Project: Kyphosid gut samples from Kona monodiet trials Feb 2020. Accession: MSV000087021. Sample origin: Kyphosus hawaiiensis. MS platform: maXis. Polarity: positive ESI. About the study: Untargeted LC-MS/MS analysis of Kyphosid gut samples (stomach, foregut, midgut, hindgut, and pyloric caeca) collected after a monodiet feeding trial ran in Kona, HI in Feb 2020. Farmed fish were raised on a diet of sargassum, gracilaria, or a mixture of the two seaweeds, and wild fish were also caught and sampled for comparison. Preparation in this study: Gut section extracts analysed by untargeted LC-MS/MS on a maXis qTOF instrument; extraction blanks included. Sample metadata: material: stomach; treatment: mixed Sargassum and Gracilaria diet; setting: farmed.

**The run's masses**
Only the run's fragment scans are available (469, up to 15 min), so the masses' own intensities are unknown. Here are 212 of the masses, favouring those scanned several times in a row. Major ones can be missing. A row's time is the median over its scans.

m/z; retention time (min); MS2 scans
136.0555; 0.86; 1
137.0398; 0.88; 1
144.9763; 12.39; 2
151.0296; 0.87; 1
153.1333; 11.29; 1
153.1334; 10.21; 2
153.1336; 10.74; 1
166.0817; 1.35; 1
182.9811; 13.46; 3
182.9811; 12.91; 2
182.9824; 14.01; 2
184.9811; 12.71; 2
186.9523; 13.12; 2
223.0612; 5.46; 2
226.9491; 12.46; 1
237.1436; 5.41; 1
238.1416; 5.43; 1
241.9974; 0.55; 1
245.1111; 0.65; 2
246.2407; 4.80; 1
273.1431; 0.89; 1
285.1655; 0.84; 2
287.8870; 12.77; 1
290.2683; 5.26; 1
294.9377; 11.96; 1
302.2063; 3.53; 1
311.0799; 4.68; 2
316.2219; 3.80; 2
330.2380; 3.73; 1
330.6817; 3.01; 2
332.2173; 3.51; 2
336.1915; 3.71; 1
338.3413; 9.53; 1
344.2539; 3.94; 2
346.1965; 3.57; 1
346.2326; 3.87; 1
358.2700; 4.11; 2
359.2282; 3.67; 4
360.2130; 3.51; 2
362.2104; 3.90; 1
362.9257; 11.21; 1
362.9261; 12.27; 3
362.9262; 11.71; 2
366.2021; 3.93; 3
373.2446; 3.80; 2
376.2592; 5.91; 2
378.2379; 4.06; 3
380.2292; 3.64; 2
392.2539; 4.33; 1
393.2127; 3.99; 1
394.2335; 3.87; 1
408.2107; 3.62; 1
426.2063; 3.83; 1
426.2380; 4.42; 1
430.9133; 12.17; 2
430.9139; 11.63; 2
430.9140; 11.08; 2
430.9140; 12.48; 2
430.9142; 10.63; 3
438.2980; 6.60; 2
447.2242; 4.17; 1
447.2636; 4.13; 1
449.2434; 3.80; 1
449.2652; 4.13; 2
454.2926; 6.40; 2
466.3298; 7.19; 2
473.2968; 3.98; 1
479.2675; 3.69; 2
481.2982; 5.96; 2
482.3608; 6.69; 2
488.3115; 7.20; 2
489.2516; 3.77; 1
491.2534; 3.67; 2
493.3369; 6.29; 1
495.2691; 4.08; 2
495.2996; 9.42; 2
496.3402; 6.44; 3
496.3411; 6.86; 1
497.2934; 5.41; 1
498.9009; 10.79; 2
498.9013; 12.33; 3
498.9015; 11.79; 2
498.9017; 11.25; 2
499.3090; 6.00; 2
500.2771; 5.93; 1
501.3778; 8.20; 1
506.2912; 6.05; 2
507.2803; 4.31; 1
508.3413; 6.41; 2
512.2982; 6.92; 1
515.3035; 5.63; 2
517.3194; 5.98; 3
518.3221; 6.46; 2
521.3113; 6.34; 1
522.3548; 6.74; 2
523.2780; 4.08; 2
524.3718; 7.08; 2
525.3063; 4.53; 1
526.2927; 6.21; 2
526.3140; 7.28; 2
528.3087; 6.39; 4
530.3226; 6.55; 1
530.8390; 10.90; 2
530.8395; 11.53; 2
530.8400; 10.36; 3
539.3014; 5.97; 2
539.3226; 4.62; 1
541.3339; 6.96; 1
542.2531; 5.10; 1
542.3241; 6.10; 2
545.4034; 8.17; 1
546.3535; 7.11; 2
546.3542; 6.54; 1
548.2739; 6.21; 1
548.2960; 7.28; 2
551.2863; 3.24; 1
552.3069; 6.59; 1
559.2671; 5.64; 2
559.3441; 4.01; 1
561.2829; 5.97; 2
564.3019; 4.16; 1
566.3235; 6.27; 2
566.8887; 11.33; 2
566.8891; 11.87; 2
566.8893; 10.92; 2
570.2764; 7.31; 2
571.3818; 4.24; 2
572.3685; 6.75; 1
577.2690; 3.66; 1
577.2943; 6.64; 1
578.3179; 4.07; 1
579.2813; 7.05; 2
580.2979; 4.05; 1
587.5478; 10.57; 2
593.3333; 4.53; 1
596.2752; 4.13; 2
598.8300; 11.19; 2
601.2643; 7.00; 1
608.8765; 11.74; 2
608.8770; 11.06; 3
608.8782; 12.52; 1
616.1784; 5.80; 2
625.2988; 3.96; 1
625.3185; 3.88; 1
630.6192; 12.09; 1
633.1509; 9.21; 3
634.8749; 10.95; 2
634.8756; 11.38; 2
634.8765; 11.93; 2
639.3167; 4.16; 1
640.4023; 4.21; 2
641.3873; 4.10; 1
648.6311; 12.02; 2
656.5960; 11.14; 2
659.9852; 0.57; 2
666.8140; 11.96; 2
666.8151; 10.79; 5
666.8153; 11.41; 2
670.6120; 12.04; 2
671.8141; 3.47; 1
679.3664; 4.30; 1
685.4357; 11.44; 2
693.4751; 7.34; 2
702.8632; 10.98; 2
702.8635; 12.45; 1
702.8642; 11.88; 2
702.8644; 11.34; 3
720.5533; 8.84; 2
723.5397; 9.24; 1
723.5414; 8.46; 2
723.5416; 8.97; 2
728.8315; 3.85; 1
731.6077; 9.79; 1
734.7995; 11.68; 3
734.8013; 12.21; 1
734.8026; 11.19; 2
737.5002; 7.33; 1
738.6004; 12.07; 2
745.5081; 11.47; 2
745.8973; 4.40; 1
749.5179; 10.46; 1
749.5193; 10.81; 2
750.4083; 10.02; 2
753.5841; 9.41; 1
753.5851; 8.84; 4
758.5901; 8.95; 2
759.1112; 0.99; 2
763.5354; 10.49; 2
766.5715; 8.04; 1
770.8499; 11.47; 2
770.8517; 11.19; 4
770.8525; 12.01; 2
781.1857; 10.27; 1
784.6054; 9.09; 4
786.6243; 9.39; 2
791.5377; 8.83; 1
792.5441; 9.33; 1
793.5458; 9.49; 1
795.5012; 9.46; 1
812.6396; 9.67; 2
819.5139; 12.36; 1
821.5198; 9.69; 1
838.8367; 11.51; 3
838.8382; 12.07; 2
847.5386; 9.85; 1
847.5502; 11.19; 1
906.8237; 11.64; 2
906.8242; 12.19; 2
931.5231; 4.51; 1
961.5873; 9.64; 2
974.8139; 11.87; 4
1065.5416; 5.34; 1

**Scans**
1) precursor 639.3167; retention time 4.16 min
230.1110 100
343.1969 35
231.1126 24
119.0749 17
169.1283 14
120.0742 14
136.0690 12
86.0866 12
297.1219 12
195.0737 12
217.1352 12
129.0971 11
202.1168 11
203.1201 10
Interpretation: [M+H]+ of C29H46N6O8S; a weak lead is CCC(C)C(NC(=O)C(CCC(N)=O)NC(=O)C(N)C(C)O)C(=O)NC(CCSC)C(=O)NC(Cc1ccccc1)C(=O)O or something close to it.
Candidates for C29H46N6O8S [M+H]+, with the chance of each:
- CCC(C)C(NC(=O)C(CCC(N)=O)NC(=O)C(N)C(C)O)C(=O)NC(CCSC)C(=O)NC(Cc1ccccc1)C(=O)O 40%
- CSCCC(NC(=O)C(CCC(N)=O)NC(=O)C(N)C(C)O)C(=O)NC(CC(C)C)C(=O)NC(Cc1ccccc1)C(=O)O (in silico) 3%
- something else 57%
Peak formulas, by exact mass:
- m/z 230.1110 C7H14N6O3+•

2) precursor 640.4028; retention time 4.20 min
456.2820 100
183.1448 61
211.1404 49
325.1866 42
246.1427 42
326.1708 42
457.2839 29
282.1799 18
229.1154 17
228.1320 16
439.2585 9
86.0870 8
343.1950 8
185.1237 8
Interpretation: C30H54N7O8+; most likely C30H53N7O8 as [M+H]+. No structure assigned.
Peak formulas, by exact mass:
- m/z 456.2820 C21H38N5O6+
- m/z 229.1154 C5H17N4O6+
- m/z 228.1320 C8H16N6O2+•
- m/z 211.1404 C6H19N4O4+

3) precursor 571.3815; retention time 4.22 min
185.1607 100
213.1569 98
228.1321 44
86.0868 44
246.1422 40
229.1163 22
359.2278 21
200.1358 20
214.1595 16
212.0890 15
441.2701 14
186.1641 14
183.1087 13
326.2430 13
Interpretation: C27H51N6O7+; most likely C27H50N6O7 as [M+H]+. No structure assigned.

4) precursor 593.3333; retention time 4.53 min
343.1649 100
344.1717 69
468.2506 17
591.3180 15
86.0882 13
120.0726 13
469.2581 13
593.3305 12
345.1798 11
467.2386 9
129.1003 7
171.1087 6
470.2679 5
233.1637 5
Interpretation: Tentatively Urobilinogen, CCC1=C(C)C(Cc2[nH]c(Cc3[nH]c(CC4NC(=O)C(C)=C4CC)c(C)c3CCC(=O)O)c(CCC(=O)O)c2C)NC1=O (C33H44N4O6, [M+H]+).
Candidates for C33H44N4O6 [M+H]+, with the chance of each:
- Urobilinogen, CCC1=C(C)C(Cc2[nH]c(Cc3[nH]c(CC4NC(=O)C(C)=C4CC)c(C)c3CCC(=O)O)c(CCC(=O)O)c2C)NC1=O 56%
- CCC=C(C)C(Cc1[nH]c(C=C2N=C(CC3NC(=O)C(C)=C3CC)C(C)=C2CCC(=O)O)c(CCC(=O)O)c1C)NC=O 4%
- something else 40%
Peak formulas, by exact mass:
- m/z 593.3305 C33H45N4O6+ precursor
- m/z 470.2679 C31H36NO3+
- m/z 469.2581 C28H37O6+
- m/z 468.2506 C26H34N3O5+
- m/z 345.1798 C19H25N2O4+
- m/z 344.1717 C19H24N2O4+•
- m/z 343.1649 C19H23N2O4+
- m/z 233.1637 C14H21N2O+

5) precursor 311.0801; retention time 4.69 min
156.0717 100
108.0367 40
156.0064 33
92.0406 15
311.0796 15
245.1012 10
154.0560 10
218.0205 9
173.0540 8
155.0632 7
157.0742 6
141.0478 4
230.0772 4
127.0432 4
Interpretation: [M+H]+ of C12H14N4O4S; probably Sulfadimethoxine, COc1cc(NS(=O)(=O)c2ccc(N)cc2)nc(OC)n1 or a near isomer.
Candidates for C12H14N4O4S [M+H]+, with the chance of each:
- Sulfadimethoxine, COc1cc(NS(=O)(=O)c2ccc(N)cc2)nc(OC)n1 24%
- Sulfadoxine, COc1ncnc(NS(=O)(=O)c2ccc(N)cc2)c1OC 11%
- sulphamoprine, COc1cc(OC)nc(NS(=O)(=O)c2ccc(N)cc2)n1 3%
- something else 62%
Peak formulas, by exact mass:
- m/z 311.0796 C12H15N4O4S+ precursor
- m/z 155.0632 C7H11N2S+
- m/z 141.0478 C6H9N2S+

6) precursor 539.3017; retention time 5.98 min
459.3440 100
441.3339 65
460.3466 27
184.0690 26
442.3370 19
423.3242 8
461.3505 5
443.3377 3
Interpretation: C27H48NaO7S+; most likely C27H48O7S as [M+Na]+. No structure assigned. This scan alone may not settle the call.
Peak formulas, by exact mass:
- m/z 459.3440 C27H48NaO4+
- m/z 441.3339 C27H46NaO3+

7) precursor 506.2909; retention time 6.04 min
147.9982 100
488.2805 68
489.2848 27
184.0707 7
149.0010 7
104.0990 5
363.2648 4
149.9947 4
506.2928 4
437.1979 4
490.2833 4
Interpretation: C26H45NNaO5S+; most likely C26H45NO5S as [M+Na]+. No structure assigned.
Candidates for C26H45NO5S [M+Na]+, with the chance of each:
- CC(CCC(=O)NCCS(=O)(=O)O)C1CCC2C3C(O)CC4CCCCC4(C)C3CCC12C 8%
- Taurolithocholic acid, CC(CCC(=O)NCCS(=O)(=O)O)C1CCC2C3CCC4CC(O)CCC4(C)C3CCC12C 7%
- something else 85%
Peak formulas, by exact mass:
- m/z 506.2928 C26H45NNaO5S+ precursor
- m/z 488.2805 C26H43NNaO4S+

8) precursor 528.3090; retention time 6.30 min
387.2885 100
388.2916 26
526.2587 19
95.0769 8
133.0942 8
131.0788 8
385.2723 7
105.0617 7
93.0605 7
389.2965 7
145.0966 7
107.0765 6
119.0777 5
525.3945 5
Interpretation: LPE 22:5, C27H46NO7P, [M+H]+; lysophosphatidylethanolamine by its class-specific fragments. The chain is known only by its carbons and double bonds.
Peak formulas, by exact mass:
- m/z 387.2885 C25H39O3+

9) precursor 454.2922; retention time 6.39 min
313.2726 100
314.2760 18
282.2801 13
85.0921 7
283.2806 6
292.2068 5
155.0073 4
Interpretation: Lipid: LPE 16:0 (C21H44NO7P, [M+H]+). Branching and the place of the chain on the backbone are not determined.
Peak formulas, by exact mass:
- m/z 313.2726 C19H37O3+
- m/z 282.2801 C18H36NO+

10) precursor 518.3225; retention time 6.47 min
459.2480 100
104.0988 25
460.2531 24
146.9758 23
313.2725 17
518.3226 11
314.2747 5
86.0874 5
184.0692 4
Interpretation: Tentatively the lipid LPC 16:0 (C24H50NO7P, [M+Na]+).
Peak formulas, by exact mass:
- m/z 518.3226 C24H50NNaO7P+ precursor
- m/z 459.2480 C21H41NaO7P+
- m/z 313.2725 C19H37O3+

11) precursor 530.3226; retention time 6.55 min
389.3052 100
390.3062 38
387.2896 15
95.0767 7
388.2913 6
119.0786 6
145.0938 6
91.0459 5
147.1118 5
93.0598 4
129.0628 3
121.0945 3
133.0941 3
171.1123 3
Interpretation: Likely the lipid LPC 17:1 (C25H50NO7P, [M+Na]+). This scan alone may not settle the call.

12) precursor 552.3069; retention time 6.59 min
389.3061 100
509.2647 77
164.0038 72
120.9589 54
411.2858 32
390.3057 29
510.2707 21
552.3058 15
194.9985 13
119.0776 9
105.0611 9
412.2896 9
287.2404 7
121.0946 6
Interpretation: Tentatively the lipid LPE 22:4 (C27H48NO7P, [M+Na]+).
Peak formulas, by exact mass:
- m/z 552.3058 C27H48NNaO7P+ precursor
- m/z 509.2647 C25H43NaO7P+
- m/z 411.2858 C25H40NaO3+
- m/z 389.3061 C25H41O3+

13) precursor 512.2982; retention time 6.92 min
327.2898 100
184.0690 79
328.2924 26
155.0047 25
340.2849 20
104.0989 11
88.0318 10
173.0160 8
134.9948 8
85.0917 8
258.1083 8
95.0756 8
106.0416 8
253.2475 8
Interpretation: Tentatively the lipid LPS 17:0 (C23H46NO9P, [M+H]+).
Peak formulas, by exact mass:
- m/z 340.2849 C20H38NO3+
- m/z 327.2898 C20H39O3+

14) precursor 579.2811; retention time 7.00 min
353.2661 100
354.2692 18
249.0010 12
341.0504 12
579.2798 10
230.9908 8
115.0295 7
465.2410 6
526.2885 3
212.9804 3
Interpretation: Likely the lipid SQMG 16:0 (C25H48O11S, [M+Na]+).
Peak formulas, by exact mass:
- m/z 579.2798 C25H48NaO11S+ precursor
- m/z 353.2661 C19H38NaO4+
- m/z 341.0504 C9H18NaO10S+

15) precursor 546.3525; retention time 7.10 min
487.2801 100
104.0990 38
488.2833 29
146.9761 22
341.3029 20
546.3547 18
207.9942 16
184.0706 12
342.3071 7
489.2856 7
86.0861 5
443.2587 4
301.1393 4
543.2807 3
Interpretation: Tentatively the lipid LPC 18:0 (C26H54NO7P, [M+Na]+).

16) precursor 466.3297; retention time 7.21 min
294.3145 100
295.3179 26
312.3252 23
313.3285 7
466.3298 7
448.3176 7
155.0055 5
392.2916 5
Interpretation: C23H49NO6P+; most likely C23H48NO6P as [M+H]+. No structure assigned.
Candidates for C23H48NO6P [M+H]+, with the chance of each:
- CCCCCCCCC=CCCCCCCCCNCCOP(=O)(O)OCC(O)CO (in silico) 9%
- something else 91%
Peak formulas, by exact mass:
- m/z 466.3298 C23H49NO6P+ precursor
- m/z 448.3176 C23H47NO5P+
- m/z 392.2916 C20H43NO4P+
- m/z 312.3252 C20H42NO+
- m/z 294.3145 C20H40N+

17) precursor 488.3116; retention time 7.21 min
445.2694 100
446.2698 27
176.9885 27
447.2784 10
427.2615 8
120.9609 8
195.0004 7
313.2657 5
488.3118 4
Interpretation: Comes out with scan 16, and together they fit one molecule, C23H48NO6P, as [M+H]+ there and [M+Na]+ here. Likely the lipid LPE O-18:1 (C23H48NO6P, [M+Na]+).
Peak formulas, by exact mass:
- m/z 488.3118 C23H48NNaO6P+ precursor
- m/z 445.2694 C21H43NaO6P+

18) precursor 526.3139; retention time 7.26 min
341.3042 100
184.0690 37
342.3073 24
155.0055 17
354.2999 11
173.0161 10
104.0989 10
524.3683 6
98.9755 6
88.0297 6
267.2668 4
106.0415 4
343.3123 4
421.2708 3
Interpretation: Tentatively the lipid LPS 18:0 (C24H48NO9P, [M+H]+).
Peak formulas, by exact mass:
- m/z 354.2999 C21H40NO3+
- m/z 341.3042 C21H41O3+

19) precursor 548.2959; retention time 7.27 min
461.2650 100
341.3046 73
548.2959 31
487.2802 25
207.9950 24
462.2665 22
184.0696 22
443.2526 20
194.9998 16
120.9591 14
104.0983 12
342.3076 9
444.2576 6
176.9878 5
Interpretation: Comes out with scan 18, and together they fit one molecule, C24H48NO9P, as [M+H]+ there and [M+Na]+ here. Tentatively the lipid LPS 18:0 (C24H48NO9P, [M+Na]+).
Peak formulas, by exact mass:
- m/z 548.2959 C24H48NNaO9P+ precursor
- m/z 487.2802 C23H45NaO7P+
- m/z 443.2526 C21H41NaO6P+
- m/z 341.3046 C21H41O3+

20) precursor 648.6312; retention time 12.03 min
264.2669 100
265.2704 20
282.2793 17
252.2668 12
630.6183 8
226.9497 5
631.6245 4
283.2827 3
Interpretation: The fragments point to ceramide: Cer 18:1;O2/24:1, C42H81NO3, [M+H]+.
Peak formulas, by exact mass:
- m/z 630.6183 C42H80NO2+
- m/z 282.2793 C18H36NO+

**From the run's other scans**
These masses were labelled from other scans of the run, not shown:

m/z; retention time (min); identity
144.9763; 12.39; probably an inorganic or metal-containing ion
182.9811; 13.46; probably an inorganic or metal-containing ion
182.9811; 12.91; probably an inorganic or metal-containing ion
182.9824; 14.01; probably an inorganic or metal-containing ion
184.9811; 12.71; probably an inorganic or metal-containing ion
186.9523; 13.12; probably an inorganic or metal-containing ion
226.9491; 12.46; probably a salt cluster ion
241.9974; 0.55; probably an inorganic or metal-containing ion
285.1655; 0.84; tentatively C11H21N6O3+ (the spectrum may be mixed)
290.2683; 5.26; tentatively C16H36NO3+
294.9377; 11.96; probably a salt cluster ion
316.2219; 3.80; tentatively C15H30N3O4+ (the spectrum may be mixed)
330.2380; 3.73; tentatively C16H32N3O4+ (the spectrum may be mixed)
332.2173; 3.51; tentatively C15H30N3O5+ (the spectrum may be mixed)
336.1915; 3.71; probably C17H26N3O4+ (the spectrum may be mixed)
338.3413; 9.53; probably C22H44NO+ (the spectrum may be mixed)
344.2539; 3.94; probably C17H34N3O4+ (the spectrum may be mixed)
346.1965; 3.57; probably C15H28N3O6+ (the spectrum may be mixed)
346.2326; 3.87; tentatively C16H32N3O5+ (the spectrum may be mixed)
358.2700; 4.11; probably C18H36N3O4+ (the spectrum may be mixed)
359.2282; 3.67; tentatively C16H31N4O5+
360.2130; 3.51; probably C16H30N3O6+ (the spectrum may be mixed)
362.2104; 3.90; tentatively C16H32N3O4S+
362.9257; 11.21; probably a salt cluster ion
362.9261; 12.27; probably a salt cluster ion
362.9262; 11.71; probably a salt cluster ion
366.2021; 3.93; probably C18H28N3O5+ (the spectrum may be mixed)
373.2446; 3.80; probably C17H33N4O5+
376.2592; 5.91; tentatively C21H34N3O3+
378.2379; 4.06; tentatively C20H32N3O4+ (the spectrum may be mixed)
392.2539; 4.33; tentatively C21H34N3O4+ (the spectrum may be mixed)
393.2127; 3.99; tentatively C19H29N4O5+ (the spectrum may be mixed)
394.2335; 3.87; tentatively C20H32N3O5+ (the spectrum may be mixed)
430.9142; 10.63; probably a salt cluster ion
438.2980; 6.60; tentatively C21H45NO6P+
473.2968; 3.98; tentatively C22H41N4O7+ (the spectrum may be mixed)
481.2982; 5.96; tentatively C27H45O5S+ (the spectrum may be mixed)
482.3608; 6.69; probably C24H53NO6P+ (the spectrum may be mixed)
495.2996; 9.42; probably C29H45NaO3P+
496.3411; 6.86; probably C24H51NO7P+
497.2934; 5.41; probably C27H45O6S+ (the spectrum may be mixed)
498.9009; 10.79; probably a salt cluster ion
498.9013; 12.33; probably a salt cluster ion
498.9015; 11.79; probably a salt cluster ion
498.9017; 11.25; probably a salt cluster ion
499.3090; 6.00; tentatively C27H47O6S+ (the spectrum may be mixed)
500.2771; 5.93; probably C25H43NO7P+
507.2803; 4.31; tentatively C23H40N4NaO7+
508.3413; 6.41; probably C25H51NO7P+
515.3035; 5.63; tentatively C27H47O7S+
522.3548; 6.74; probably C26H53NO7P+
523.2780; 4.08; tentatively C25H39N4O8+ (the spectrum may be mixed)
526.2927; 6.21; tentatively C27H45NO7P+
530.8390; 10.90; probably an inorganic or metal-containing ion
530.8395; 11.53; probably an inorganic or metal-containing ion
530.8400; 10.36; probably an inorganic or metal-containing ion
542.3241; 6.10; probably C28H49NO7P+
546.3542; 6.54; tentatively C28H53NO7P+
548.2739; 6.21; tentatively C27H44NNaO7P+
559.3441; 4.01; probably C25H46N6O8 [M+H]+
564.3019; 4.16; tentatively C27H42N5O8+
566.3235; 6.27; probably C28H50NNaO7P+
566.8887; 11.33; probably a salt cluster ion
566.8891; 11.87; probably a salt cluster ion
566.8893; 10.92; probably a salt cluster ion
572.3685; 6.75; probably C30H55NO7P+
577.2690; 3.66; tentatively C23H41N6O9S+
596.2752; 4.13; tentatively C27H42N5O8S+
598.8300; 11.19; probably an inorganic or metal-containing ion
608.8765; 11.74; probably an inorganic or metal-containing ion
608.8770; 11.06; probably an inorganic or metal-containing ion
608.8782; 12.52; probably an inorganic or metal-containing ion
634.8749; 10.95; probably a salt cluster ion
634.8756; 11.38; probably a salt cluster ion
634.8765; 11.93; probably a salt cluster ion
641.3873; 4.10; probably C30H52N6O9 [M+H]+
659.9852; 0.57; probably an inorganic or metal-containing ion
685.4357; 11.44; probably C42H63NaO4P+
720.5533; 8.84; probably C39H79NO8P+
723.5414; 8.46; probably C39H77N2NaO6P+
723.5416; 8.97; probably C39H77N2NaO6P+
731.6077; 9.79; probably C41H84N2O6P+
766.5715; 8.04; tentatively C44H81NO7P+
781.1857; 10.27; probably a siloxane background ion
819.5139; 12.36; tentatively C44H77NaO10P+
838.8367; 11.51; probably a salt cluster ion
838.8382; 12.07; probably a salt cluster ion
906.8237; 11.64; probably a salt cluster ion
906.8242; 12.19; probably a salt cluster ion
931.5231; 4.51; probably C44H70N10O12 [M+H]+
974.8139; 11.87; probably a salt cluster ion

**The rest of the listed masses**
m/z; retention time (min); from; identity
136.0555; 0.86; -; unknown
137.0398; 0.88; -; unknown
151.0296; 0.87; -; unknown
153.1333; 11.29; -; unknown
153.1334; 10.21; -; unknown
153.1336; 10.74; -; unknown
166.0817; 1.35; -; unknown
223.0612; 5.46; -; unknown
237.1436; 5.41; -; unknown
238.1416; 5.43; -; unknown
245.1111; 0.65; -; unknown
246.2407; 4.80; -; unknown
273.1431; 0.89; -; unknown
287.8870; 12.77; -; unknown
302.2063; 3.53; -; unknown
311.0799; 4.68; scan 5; likely Sulfadimethoxine or an isomer, C12H14N4O4S [M+H]+, often an added standard
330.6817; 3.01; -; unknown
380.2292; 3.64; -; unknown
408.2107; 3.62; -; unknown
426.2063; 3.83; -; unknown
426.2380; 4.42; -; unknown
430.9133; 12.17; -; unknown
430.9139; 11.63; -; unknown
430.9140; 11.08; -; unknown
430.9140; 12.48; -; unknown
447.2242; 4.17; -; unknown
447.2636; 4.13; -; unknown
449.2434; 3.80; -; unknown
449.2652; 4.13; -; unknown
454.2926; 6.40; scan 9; LPE 16:0, C21H44NO7P [M+H]+
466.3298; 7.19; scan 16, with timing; probably [M+H]+ of the molecule that gives 488.3115 (likely LPE O-18:1)
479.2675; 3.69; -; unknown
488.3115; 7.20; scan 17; likely LPE O-18:1, C23H48NO6P [M+Na]+
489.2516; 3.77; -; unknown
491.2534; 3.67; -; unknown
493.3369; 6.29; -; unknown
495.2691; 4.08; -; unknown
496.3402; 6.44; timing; probably [M+H]+ of the molecule that gives 518.3221 (tentatively LPC 16:0)
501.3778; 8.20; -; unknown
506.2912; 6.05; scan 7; probably C26H45NO5S [M+Na]+
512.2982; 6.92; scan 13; tentatively LPS 17:0, C23H46NO9P [M+H]+
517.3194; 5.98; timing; probably [M+H]+ of the molecule that gives 539.3014 (C27H48O7S)
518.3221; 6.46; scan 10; tentatively LPC 16:0, C24H50NO7P [M+Na]+
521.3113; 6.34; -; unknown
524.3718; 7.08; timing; probably [M+H]+ of the molecule that gives 546.3535 (tentatively LPC 18:0)
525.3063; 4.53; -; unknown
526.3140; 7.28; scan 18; tentatively LPS 18:0, C24H48NO9P [M+H]+
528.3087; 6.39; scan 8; LPE 22:5, C27H46NO7P [M+H]+
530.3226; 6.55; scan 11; likely LPC 17:1, C25H50NO7P [M+Na]+
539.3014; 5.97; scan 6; probably C27H48O7S [M+Na]+
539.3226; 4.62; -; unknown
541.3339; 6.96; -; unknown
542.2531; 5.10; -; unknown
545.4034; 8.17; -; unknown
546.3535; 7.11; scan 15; tentatively LPC 18:0, C26H54NO7P [M+Na]+
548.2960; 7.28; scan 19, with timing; probably [M+Na]+ of the molecule that gives 526.3140 (tentatively LPS 18:0)
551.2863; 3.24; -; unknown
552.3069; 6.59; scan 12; tentatively LPE 22:4, C27H48NO7P [M+Na]+
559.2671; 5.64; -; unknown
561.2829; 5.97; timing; probably [M+2Na-H]+ of the molecule that gives 539.3014 (C27H48O7S)
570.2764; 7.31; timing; probably [M+2Na-H]+ of the molecule that gives 526.3140 (tentatively LPS 18:0)
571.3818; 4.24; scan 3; probably C27H50N6O7 [M+H]+
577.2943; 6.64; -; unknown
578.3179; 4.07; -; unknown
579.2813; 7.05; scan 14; likely SQMG 16:0, C25H48O11S [M+Na]+
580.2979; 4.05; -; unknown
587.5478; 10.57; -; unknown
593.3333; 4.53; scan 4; tentatively Urobilinogen, C33H44N4O6 [M+H]+
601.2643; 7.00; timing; probably [M+2Na-H]+ of the molecule that gives 579.2813 (likely SQMG 16:0)
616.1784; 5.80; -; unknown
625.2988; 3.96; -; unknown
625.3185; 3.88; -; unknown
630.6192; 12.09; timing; probably [M+H-H2O]+ of the molecule that gives 648.6311 (Cer 18:1;O2/24:1)
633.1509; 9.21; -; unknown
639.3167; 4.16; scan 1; tentatively CCC(C)C(NC(=O)C(CCC(N)=O)NC(=O)C(N)C(C)O)C(=O)NC(CCSC)C(=O)NC(Cc1ccccc1)C(=O)O or an isomer, C29H46N6O8S [M+H]+
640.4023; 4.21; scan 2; probably C30H53N7O8 [M+H]+
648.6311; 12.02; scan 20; Cer 18:1;O2/24:1, C42H81NO3 [M+H]+
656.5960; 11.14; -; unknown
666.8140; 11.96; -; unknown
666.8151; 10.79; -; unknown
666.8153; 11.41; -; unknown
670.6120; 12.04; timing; probably [M+Na]+ of the molecule that gives 648.6311 (Cer 18:1;O2/24:1)
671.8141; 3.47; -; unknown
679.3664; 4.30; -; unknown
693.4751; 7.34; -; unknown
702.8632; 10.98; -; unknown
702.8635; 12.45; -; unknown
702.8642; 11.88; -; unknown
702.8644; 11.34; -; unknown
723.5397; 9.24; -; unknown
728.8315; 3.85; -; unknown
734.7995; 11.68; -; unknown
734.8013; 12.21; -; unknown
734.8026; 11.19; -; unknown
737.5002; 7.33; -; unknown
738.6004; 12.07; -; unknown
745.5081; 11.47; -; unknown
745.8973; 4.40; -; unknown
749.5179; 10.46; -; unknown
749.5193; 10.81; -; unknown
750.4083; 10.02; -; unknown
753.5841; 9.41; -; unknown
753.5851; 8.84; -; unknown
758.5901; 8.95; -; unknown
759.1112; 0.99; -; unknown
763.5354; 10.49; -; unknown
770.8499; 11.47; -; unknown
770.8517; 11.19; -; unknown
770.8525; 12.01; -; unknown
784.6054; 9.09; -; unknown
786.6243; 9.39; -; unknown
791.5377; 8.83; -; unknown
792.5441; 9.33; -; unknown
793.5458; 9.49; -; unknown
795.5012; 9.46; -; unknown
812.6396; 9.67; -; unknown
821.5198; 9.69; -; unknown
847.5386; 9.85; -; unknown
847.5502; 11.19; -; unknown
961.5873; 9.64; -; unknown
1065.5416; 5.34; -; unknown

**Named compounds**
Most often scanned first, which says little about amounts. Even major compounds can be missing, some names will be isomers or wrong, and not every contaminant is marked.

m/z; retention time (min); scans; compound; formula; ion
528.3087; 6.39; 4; LPE 22:5; C27H46NO7P; [M+H]+
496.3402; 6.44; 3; tentatively LPC 16:0; C24H50NO7P; probably [M+H]+
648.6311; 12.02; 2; Cer 18:1;O2/24:1; C42H81NO3; [M+H]+
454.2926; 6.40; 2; LPE 16:0; C21H44NO7P; [M+H]+
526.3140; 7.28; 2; tentatively LPS 18:0; C24H48NO9P; [M+H]+
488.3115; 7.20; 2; likely LPE O-18:1; C23H48NO6P; [M+Na]+
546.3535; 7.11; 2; tentatively LPC 18:0; C26H54NO7P; [M+Na]+
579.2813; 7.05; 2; likely SQMG 16:0; C25H48O11S; [M+Na]+
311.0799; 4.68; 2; likely Sulfadimethoxine or an isomer, often an added standard; C12H14N4O4S; [M+H]+
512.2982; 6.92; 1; tentatively LPS 17:0; C23H46NO9P; [M+H]+
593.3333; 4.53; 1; tentatively Urobilinogen; C33H44N4O6; [M+H]+
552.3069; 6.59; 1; tentatively LPE 22:4; C27H48NO7P; [M+Na]+
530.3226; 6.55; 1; likely LPC 17:1; C25H50NO7P; [M+Na]+
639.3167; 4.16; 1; tentatively CCC(C)C(NC(=O)C(CCC(N)=O)NC(=O)C(N)C(C)O)C(=O)NC(CCSC)C(=O)NC(Cc1ccccc1)C(=O)O or an isomer; C29H46N6O8S; [M+H]+